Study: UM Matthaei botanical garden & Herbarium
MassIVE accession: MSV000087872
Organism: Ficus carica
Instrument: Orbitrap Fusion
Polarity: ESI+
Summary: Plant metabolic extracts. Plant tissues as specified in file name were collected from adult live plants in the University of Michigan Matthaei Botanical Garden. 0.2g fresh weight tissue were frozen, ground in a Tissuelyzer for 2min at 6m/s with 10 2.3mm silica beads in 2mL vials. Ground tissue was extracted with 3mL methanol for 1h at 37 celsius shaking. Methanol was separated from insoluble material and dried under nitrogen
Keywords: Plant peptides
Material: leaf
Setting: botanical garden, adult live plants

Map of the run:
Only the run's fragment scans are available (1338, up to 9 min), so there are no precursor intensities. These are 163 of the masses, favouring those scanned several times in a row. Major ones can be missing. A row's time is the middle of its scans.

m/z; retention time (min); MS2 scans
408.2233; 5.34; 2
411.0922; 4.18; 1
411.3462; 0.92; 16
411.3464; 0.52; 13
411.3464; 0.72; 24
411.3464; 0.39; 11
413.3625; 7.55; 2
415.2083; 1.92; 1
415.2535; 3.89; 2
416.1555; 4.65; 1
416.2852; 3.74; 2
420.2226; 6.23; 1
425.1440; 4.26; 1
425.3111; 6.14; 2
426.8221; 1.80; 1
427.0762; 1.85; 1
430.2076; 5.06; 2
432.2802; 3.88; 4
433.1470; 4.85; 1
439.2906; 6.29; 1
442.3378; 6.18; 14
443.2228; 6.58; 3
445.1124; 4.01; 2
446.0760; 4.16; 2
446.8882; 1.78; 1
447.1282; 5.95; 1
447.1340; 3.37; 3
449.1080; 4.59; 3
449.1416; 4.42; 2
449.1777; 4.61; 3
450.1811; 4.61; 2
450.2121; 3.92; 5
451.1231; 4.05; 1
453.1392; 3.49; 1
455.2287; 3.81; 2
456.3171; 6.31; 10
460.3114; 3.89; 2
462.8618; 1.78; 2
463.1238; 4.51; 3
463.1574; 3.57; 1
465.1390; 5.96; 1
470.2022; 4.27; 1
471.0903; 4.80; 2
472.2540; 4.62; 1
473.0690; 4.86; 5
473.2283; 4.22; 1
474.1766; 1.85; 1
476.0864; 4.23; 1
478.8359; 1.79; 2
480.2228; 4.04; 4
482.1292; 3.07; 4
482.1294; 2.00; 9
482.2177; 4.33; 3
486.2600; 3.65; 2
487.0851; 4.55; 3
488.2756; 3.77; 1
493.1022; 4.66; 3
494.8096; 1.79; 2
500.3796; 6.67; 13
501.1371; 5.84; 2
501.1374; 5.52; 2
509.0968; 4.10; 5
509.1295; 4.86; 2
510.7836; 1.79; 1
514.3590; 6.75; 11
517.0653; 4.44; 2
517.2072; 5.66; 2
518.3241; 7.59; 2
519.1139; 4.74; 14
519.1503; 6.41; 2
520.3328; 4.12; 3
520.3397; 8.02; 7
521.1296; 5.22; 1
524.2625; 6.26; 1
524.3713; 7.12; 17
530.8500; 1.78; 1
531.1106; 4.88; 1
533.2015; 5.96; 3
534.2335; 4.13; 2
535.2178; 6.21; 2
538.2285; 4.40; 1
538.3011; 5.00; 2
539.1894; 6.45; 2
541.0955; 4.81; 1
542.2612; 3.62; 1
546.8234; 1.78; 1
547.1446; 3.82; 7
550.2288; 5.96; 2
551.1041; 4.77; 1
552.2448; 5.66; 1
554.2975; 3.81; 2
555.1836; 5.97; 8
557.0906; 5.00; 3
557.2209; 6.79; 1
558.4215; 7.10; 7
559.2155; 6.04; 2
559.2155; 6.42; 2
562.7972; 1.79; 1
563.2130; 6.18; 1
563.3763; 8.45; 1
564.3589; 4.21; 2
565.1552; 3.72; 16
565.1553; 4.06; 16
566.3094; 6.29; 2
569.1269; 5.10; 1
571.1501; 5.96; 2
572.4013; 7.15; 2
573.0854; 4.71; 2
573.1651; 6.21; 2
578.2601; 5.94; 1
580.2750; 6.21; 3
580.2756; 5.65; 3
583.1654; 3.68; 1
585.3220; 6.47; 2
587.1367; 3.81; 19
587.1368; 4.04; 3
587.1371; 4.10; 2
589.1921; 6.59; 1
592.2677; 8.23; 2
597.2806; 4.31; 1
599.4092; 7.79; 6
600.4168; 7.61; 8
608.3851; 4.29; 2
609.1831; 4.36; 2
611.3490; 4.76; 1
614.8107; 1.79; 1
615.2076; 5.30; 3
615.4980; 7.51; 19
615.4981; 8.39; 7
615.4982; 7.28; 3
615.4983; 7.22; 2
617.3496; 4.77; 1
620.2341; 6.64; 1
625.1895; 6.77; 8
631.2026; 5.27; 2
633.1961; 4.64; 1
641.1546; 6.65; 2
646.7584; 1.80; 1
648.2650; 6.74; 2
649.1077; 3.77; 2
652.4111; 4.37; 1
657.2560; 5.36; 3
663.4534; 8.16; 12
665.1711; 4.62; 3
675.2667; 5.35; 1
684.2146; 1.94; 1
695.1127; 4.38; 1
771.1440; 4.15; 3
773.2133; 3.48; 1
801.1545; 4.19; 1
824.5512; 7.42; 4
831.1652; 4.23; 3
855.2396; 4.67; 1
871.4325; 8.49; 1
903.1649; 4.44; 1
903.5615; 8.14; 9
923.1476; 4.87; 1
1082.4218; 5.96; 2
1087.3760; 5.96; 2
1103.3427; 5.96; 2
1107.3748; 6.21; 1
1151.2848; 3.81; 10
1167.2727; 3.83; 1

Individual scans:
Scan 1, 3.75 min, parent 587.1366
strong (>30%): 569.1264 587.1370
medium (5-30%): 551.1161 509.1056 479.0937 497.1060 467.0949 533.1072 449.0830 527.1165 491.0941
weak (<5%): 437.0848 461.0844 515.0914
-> Formula C26H28O14, ion [M+Na]+. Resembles Schaftoside (O=c1cc(-c2ccc(O)cc2)oc2c(C3OCC(O)C(O)C3O)c(O)c(C3OC(CO)C(O)C(O)C3O)c(O)c12) but not peak for peak; possibly an isomer. Alternative with the same formula: Isoschaftoside (O=c1cc(-c2ccc(O)cc2)oc2c(C3OC(CO)C(O)C(O)C3O)c(O)c(C3OCC(O)C(O)C3O)c(O)c12).
Peaks: 587.1370 precursor; 569.1264 C26H26NaO13+ loss of H2O; 527.1165 C24H24NaO12+ loss of C2H4O2; 509.1056 C24H22NaO11+ loss of C2H6O3; 497.1060 C23H22NaO11+ loss of C3H6O3; 467.0949 C22H20NaO10+; 437.0848 C21H18NaO9+

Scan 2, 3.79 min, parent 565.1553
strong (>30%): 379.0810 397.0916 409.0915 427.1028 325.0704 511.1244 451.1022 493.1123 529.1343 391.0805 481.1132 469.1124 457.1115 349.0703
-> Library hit: Isoschaftoside; C26H28O14; [M+H]+; C1(c2c(O)c(C3OC(CO)C(O)C(O)C3O)c3oc(-c4ccc(O)cc4)cc(=O)c3c2O)OCC(O)C(O)C1O. The spectrum does not separate it from Schaftoside (O=c1cc(-c2ccc(O)cc2)oc2c(C3OCC(O)C(O)C3O)c(O)c(C3OC(CO)C(O)C(O)C3O)c(O)c12).
Peaks: 529.1343 C26H25O12+ loss of 2 H2O; 511.1244 C26H23O11+ loss of 3 H2O; 481.1132 C25H21O10+; 451.1022 C24H19O9+; 427.1028 C22H19O9+; 397.0916 C21H17O8+

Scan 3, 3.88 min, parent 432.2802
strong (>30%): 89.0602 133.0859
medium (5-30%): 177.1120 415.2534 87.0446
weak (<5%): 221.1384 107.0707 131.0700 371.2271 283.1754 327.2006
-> [M+NH4]+ of C18H38O10, probably Nonaethylene glycol, OCCOCCOCCOCCOCCOCCOCCOCCOCCO. (p = 0.88).
Structure candidates for C18H38O10 [M+NH4]+, most likely first: Nonaethylene glycol, OCCOCCOCCOCCOCCOCCOCCOCCOCCO: 0.88; other: 0.12
Peaks: 221.1384 C10H21O5+; 177.1120 C8H17O4+; 133.0859 C6H13O3+; 89.0602 C4H9O2+; 87.0446 C4H7O2+

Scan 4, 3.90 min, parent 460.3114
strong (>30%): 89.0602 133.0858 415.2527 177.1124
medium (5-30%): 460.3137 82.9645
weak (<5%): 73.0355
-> Tentatively PEG-10EO, CCOCCOCCOCCOCCOCCOCCOCCOCCOCCO (C20H42O10, [M+NH4]+). (p = 0.53).
Structure candidates for C20H42O10 [M+NH4]+, most likely first: PEG-10EO, CCOCCOCCOCCOCCOCCOCCOCCOCCOCCO: 0.53; other: 0.47
Peaks: 460.3137 precursor; 177.1124 C8H17O4+; 133.0858 C6H13O3+; 89.0602 C4H9O2+

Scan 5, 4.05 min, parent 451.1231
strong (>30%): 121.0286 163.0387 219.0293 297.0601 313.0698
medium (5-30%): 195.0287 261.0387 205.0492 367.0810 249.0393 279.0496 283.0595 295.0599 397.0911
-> Tentatively 6C-glucosyl-2-hydroxynaringenin, O=C(CC(=O)c1c(O)cc(O)c(C2OC(CO)C(O)C(O)C2O)c1O)c1ccc(O)cc1 (C21H22O11, [M+H]+). (p = 0.55).
Structure candidates for C21H22O11 [M+H]+, most likely first: 6C-glucosyl-2-hydroxynaringenin, O=C(CC(=O)c1c(O)cc(O)c(C2OC(CO)C(O)C(O)C2O)c1O)c1ccc(O)cc1: 0.55; O=C1CC(O)(c2ccc(O)cc2)Oc2c1c(O)cc(O)c2C1OC(CO)C(O)C(O)C1O: 0.05; other: 0.40
Peaks: 249.0393 C12H9O6+; 219.0293 C11H7O5+; 205.0492 C11H9O4+; 195.0287 C9H7O5+; 163.0387 C9H7O3+; 121.0286 C7H5O2+

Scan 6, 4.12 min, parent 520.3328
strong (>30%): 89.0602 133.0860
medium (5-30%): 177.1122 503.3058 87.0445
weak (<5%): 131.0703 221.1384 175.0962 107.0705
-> Neutral formula C22H46O12 ([M+NH4]+); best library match undecaethylene glycol, SMILES OCCOCCOCCOCCOCCOCCOCCOCCOCCOCCOCCO.
Peaks: 221.1384 C10H21O5+; 177.1122 C8H17O4+; 175.0962 C8H15O4+; 133.0860 C6H13O3+; 131.0703 C6H11O3+; 89.0602 C4H9O2+; 87.0445 C4H7O2+

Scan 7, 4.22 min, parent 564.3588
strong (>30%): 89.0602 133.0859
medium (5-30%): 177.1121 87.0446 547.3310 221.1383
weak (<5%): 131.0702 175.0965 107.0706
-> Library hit: dodecaethylene glycol; C24H50O13; [M+NH4]+; OCCOCCOCCOCCOCCOCCOCCOCCOCCOCCOCCOCCO.
Peaks: 221.1383 C10H21O5+; 177.1121 C8H17O4+; 175.0965 C8H15O4+; 133.0859 C6H13O3+; 131.0702 C6H11O3+; 89.0602 C4H9O2+; 87.0446 C4H7O2+

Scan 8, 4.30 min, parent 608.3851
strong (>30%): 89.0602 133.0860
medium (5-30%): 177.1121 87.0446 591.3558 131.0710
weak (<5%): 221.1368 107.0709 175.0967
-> C26H54O14, [M+NH4]+: HO-PEG13-OH or an isomer (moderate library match). O(CCOCCOCCOCCO)CCOCCOCCOCCOCCOCCOCCOCCOCCO.
Peaks: 177.1121 C8H17O4+; 133.0860 C6H13O3+; 89.0602 C4H9O2+; 87.0446 C4H7O2+

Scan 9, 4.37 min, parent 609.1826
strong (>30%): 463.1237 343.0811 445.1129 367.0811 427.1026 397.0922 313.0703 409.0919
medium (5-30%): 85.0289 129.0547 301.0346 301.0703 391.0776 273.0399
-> [M+H]+ of C28H32O15; a weak lead is COc1cc(-c2cc(=O)c3c(O)c(C4OC(CO)C(O)C(O)C4OC4OC(C)C(O)C(O)C4O)c(O)cc3o2)ccc1O or something close to it. (p = 0.52).
Peaks: 463.1237 C22H23O11+; 445.1129 C22H21O10+; 427.1026 C22H19O9+; 397.0922 C21H17O8+; 367.0811 C20H15O7+; 301.0346 C15H9O7+; 273.0399 C14H9O6+; 129.0547 C6H9O3+; 85.0289 C4H5O2+

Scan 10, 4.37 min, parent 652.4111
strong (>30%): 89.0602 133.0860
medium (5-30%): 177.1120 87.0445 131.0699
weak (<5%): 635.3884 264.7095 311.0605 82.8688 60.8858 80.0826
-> Level 3: C28H58O15 | [M+NH4]+ | HO-PEG14-OH or isomer | C(O)COCCOCCOCCOCCOCCOCCOCCOCCOCCOCCOCCOCCOCCO.
Peaks: 635.3884 C28H59O15+ loss of NH3; 177.1120 C8H17O4+; 133.0860 C6H13O3+; 131.0699 C6H11O3+; 89.0602 C4H9O2+; 87.0445 C4H7O2+

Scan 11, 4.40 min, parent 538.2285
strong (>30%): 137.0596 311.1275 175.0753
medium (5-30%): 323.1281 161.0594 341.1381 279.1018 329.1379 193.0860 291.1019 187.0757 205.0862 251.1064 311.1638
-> Likely Dehydrodiconiferyl alcohol 4-O-beta-D-glucopyranoside, COc1cc(C2Oc3c(OC)cc(C=CCO)cc3C2CO)ccc1OC1OC(CO)C(O)C(O)C1O or a close isomer (C26H32O11, [M+NH4]+). (p = 0.86).
Peaks: 291.1019 C19H15O3+; 279.1018 C18H15O3+; 251.1064 C17H15O2+; 205.0862 C12H13O3+; 193.0860 C11H13O3+; 187.0757 C12H11O2+; 175.0753 C11H11O2+; 161.0594 C10H9O2+; 137.0596 C8H9O2+

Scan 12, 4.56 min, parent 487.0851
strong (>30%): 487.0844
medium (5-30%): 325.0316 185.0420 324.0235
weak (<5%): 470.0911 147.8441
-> [M+Na]+ of C21H20O12; a weak lead is Hyperoside, O=c1c(OC2OC(CO)C(O)C(O)C2O)c(-c2ccc(O)c(O)c2)oc2cc(O)cc(O)c12 or something close to it.

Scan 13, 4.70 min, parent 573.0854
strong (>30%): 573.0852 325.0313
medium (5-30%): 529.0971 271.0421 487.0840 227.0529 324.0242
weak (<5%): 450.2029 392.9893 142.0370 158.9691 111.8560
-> [M+Na]+ of C24H22O15; a weak lead is Quercetin 3-O-malonylglucoside, O=C(O)CC(=O)OCC1OC(Oc2c(-c3ccc(O)c(O)c3)oc3cc(O)cc(O)c3c2=O)C(O)C(O)C1O or something close to it.

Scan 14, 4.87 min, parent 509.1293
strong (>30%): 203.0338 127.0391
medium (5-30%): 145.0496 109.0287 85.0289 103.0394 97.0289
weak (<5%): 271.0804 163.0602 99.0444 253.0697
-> [M+H]+ of C23H24O13; a weak lead is CC(O)(CC(=O)O)CC(=O)OCC1OC(Oc2c3ccoc3cc3oc(=O)ccc23)C(O)C(O)C1O or something close to it. (p = 0.68).
Peaks: 203.0338 C11H7O4+; 145.0496 C6H9O4+; 127.0391 C6H7O3+; 109.0287 C6H5O2+; 103.0394 C4H7O3+; 97.0289 C5H5O2+; 85.0289 C4H5O2+

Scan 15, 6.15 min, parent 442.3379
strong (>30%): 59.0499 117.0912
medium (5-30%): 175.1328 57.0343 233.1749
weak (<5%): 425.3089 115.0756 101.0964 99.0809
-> [M+NH4]+ of C21H44O8, probably PPG (7), CC(O)COC(C)COC(C)COC(C)COC(C)COC(C)COC(C)CO. (p = 0.86).
Structure candidates for C21H44O8 [M+NH4]+, most likely first: PPG (7), CC(O)COC(C)COC(C)COC(C)COC(C)COC(C)COC(C)CO: 0.86; CC(O)COCC(C)OCC(C)OCC(C)OCC(C)OCC(C)OCC(C)O: 0.03; other: 0.11
Peaks: 233.1749 C12H25O4+; 175.1328 C9H19O3+; 117.0912 C6H13O2+; 115.0756 C6H11O2+; 59.0499 C3H7O+; 57.0343 C3H5O+

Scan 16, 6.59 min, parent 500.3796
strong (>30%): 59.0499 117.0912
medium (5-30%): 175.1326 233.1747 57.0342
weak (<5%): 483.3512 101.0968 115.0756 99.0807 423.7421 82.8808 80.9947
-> [M+NH4]+ of C24H50O9, probably PPG (8), CC(O)COC(C)COC(C)COC(C)COC(C)COC(C)COC(C)COC(C)CO. (p = 0.72).
Structure candidates for C24H50O9 [M+NH4]+, most likely first: PPG (8), CC(O)COC(C)COC(C)COC(C)COC(C)COC(C)COC(C)COC(C)CO: 0.72; CC(O)COC(C)COC(C)COC(C)COCC(C)OCC(C)OCC(C)OCC(C)O: 0.06; other: 0.22
Peaks: 233.1747 C12H25O4+; 175.1326 C9H19O3+; 117.0912 C6H13O2+; 59.0499 C3H7O+; 57.0342 C3H5O+

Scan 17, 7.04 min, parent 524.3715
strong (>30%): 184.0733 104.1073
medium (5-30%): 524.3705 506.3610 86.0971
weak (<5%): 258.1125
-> lysophosphatidylcholine; LPC 18:0; C26H54NO7P; [M+H]+.
Peaks: 524.3705 precursor; 506.3610 C26H53NO6P+ loss of H2O; 184.0733 C5H15NO4P+; 104.1073 C5H14NO+; 86.0971 C5H12N+

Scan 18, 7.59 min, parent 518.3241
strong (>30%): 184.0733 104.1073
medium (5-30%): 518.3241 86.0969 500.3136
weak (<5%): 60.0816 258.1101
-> Lipid: LPC 18:3 (C26H48NO7P, [M+H]+).
Peaks: 518.3241 precursor; 500.3136 C26H47NO6P+ loss of H2O; 184.0733 C5H15NO4P+; 104.1073 C5H14NO+; 86.0969 C5H12N+

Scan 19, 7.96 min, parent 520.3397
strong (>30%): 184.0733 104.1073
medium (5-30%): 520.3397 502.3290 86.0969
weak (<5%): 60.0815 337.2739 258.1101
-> LPC 18:2, C26H50NO7P, [M+H]+; lysophosphatidylcholine by its class-specific fragments.
Peaks: 520.3397 precursor; 502.3290 C26H49NO6P+ loss of H2O; 184.0733 C5H15NO4P+; 104.1073 C5H14NO+; 86.0969 C5H12N+

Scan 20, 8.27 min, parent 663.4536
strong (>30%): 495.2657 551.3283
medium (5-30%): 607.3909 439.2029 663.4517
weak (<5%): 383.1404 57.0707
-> C42H63O4P, seen as [M+H]+. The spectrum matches Tris(2,4-di-tert-butylphenyl)phosphate, CC(C)(C)c1ccc(OP(=O)(Oc2ccc(C(C)(C)C)cc2C(C)(C)C)Oc2ccc(C(C)(C)C)cc2C(C)(C)C)c(C(C)(C)C)c1 (MSI level 2).
Peaks: 663.4517 precursor; 607.3909 C38H56O4P+ loss of C4H8; 551.3283 C34H48O4P+; 495.2657 C30H40O4P+

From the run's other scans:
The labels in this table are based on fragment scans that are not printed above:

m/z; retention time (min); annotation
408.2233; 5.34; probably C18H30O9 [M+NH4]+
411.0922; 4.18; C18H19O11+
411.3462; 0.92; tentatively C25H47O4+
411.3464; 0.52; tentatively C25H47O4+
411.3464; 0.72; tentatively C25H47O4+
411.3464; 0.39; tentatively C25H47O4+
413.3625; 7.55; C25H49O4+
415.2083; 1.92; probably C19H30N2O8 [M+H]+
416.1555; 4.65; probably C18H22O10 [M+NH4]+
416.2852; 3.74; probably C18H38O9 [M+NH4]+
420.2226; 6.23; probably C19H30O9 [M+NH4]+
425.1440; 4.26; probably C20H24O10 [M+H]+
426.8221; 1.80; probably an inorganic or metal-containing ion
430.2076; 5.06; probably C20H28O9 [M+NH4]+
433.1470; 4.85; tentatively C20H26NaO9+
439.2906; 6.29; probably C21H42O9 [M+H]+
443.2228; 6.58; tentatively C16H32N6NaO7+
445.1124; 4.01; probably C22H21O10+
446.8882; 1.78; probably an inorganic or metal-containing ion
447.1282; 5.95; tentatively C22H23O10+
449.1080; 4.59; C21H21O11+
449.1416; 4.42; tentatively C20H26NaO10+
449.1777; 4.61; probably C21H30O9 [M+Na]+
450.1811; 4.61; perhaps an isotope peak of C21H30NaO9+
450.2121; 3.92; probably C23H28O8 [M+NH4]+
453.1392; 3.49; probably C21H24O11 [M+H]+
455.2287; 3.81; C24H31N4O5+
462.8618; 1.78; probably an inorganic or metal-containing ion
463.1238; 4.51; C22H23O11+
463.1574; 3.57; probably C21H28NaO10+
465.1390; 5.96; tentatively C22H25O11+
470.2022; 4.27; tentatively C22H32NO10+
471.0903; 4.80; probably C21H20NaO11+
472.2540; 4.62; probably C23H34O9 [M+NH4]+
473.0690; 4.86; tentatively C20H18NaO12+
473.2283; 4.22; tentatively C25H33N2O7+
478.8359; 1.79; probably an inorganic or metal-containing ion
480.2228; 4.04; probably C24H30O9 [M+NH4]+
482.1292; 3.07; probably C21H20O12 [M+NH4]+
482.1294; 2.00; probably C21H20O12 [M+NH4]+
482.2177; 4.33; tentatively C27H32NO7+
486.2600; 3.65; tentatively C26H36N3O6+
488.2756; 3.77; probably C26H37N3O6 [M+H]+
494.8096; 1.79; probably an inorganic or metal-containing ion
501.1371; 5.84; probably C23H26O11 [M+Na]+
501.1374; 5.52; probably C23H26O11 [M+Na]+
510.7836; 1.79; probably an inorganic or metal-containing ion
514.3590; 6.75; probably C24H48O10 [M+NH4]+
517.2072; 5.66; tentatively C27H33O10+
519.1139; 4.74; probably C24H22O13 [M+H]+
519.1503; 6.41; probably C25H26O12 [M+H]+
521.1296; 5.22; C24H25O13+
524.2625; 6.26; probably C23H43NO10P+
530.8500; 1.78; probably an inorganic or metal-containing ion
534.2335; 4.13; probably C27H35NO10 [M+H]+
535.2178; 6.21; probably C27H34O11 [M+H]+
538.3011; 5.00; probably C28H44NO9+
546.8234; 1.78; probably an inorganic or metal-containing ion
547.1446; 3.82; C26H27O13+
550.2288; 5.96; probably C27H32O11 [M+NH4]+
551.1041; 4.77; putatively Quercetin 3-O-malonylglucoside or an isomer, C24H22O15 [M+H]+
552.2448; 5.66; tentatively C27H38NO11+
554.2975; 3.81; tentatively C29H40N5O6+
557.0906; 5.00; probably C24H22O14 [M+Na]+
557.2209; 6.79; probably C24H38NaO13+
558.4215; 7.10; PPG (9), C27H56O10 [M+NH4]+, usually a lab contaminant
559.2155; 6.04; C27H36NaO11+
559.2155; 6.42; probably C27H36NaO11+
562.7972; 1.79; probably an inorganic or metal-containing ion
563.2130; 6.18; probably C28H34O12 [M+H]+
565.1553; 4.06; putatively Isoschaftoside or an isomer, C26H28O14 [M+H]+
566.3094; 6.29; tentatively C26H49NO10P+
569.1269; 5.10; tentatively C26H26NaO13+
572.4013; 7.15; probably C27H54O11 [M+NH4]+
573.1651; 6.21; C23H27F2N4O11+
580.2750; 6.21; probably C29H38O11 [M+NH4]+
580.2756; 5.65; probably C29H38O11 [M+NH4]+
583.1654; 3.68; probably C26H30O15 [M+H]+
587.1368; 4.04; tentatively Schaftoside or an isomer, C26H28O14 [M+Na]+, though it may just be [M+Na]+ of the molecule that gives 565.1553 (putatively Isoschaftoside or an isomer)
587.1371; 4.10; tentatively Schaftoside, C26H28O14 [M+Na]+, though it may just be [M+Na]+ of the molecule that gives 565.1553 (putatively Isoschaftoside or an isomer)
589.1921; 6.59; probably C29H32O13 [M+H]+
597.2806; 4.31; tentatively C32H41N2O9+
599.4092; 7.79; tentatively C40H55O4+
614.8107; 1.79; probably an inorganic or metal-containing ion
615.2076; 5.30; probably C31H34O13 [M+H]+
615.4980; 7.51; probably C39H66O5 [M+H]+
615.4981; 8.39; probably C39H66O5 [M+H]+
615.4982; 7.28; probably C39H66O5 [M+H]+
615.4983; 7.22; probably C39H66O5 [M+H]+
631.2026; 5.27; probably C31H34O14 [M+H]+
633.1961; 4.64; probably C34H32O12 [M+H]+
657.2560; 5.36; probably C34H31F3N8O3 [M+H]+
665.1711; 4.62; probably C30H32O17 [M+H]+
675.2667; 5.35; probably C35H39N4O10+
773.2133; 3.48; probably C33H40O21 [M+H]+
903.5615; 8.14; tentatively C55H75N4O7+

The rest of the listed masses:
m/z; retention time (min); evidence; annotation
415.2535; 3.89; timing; probably [M+H]+ of the molecule that gives 432.2802 (likely Nonaethylene glycol), usually a lab contaminant
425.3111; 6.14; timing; probably [M+H]+ of the molecule that gives 442.3378 (likely PPG (7)), usually a lab contaminant
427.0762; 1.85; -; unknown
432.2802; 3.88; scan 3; likely Nonaethylene glycol, C18H38O10 [M+NH4]+, usually a lab contaminant
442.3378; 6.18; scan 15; likely PPG (7), C21H44O8 [M+NH4]+, usually a lab contaminant
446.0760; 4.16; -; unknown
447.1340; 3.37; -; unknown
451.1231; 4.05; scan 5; tentatively 6C-glucosyl-2-hydroxynaringenin, C21H22O11 [M+H]+
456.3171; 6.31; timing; probably [M+NH4]+ of the molecule that gives 439.2906 (C21H42O9)
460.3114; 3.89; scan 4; tentatively PEG-10EO, C20H42O10 [M+NH4]+, usually a lab contaminant
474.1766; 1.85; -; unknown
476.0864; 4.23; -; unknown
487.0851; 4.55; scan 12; tentatively Hyperoside or an isomer, C21H20O12 [M+Na]+
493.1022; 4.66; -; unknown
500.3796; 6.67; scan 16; likely PPG (8), C24H50O9 [M+NH4]+, usually a lab contaminant
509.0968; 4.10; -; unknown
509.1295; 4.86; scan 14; tentatively CC(O)(CC(=O)O)CC(=O)OCC1OC(Oc2c3ccoc3cc3oc(=O)ccc23)C(O)C(O)C1O or an isomer, C23H24O13 [M+H]+
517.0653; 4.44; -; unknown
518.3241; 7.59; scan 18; LPC 18:3, C26H48NO7P [M+H]+
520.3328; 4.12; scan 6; putatively undecaethylene glycol, C22H46O12 [M+NH4]+, usually a lab contaminant
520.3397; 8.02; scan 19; LPC 18:2, C26H50NO7P [M+H]+
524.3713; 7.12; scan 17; LPC 18:0, C26H54NO7P [M+H]+
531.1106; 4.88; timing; probably [M+Na]+ of the molecule that gives 509.1295 (C23H24O13)
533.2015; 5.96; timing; probably [M+H]+ of the molecule that gives 550.2288 (C27H32O11)
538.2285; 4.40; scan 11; likely Dehydrodiconiferyl alcohol 4-O-beta-D-glucopyranoside or an isomer, C26H32O11 [M+NH4]+
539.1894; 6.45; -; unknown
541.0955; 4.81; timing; probably [M+Na]+ of the molecule that gives 519.1139 (C24H22O13)
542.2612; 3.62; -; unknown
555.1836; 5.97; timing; probably [M+Na]+ of the molecule that gives 550.2288 (C27H32O11)
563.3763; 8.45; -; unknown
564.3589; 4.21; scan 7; putatively dodecaethylene glycol, C24H50O13 [M+NH4]+, usually a lab contaminant
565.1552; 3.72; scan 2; putatively Isoschaftoside or an isomer, C26H28O14 [M+H]+
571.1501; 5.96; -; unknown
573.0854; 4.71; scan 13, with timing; probably [M+Na]+ of the molecule that gives 551.1041 (putatively Quercetin 3-O-malonylglucoside or an isomer)
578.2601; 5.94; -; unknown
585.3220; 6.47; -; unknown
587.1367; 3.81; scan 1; tentatively Schaftoside or an isomer, C26H28O14 [M+Na]+
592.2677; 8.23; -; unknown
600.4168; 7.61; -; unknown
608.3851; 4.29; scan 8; tentatively HO-PEG13-OH or an isomer, C26H54O14 [M+NH4]+, usually a lab contaminant
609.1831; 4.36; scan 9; tentatively COc1cc(-c2cc(=O)c3c(O)c(C4OC(CO)C(O)C(O)C4OC4OC(C)C(O)C(O)C4O)c(O)cc3o2)ccc1O or an isomer, C28H32O15 [M+H]+
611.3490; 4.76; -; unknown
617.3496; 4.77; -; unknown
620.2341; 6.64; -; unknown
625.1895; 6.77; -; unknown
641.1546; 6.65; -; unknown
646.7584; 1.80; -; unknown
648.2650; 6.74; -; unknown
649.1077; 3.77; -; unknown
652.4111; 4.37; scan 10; tentatively HO-PEG14-OH or an isomer, C28H58O15 [M+NH4]+, usually a lab contaminant
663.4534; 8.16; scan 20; putatively Tris(2,4-di-tert-butylphenyl)phosphate, C42H63O4P [M+H]+, usually a lab contaminant
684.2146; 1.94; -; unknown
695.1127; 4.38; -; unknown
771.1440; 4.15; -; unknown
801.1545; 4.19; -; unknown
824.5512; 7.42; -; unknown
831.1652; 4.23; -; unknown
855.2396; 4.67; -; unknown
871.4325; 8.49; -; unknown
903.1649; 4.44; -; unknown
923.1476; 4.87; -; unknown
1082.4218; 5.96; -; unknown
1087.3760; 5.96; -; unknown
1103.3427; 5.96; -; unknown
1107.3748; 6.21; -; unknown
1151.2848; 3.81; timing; probably [2M+Na]+ of the molecule that gives 587.1367 (tentatively Schaftoside or an isomer)
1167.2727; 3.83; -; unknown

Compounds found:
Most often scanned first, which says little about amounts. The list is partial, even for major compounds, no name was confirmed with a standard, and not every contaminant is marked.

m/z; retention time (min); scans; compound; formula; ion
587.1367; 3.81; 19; tentatively Schaftoside or an isomer; C26H28O14; [M+Na]+
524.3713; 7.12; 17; LPC 18:0; C26H54NO7P; [M+H]+
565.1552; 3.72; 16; putatively Isoschaftoside or an isomer; C26H28O14; [M+H]+
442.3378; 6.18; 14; likely PPG (7), usually a lab contaminant; C21H44O8; [M+NH4]+
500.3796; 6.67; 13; likely PPG (8), usually a lab contaminant; C24H50O9; [M+NH4]+
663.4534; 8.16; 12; putatively Tris(2,4-di-tert-butylphenyl)phosphate, usually a lab contaminant; C42H63O4P; [M+H]+
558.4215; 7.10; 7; PPG (9), usually a lab contaminant; C27H56O10; [M+NH4]+
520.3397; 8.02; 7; LPC 18:2; C26H50NO7P; [M+H]+
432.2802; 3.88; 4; likely Nonaethylene glycol, usually a lab contaminant; C18H38O10; [M+NH4]+
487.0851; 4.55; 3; tentatively Hyperoside or an isomer; C21H20O12; [M+Na]+
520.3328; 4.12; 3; putatively undecaethylene glycol, usually a lab contaminant; C22H46O12; [M+NH4]+
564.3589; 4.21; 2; putatively dodecaethylene glycol, usually a lab contaminant; C24H50O13; [M+NH4]+
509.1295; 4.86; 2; tentatively CC(O)(CC(=O)O)CC(=O)OCC1OC(Oc2c3ccoc3cc3oc(=O)ccc23)C(O)C(O)C1O or an isomer; C23H24O13; [M+H]+
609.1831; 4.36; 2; tentatively COc1cc(-c2cc(=O)c3c(O)c(C4OC(CO)C(O)C(O)C4OC4OC(C)C(O)C(O)C4O)c(O)cc3o2)ccc1O or an isomer; C28H32O15; [M+H]+
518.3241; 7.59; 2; LPC 18:3; C26H48NO7P; [M+H]+
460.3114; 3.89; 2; tentatively PEG-10EO, usually a lab contaminant; C20H42O10; [M+NH4]+
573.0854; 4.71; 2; putatively Quercetin 3-O-malonylglucoside or an isomer; C24H22O15; probably [M+Na]+
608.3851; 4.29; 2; tentatively HO-PEG13-OH or an isomer, usually a lab contaminant; C26H54O14; [M+NH4]+
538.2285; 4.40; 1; likely Dehydrodiconiferyl alcohol 4-O-beta-D-glucopyranoside or an isomer; C26H32O11; [M+NH4]+
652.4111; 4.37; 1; tentatively HO-PEG14-OH or an isomer, usually a lab contaminant; C28H58O15; [M+NH4]+
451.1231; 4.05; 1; tentatively 6C-glucosyl-2-hydroxynaringenin; C21H22O11; [M+H]+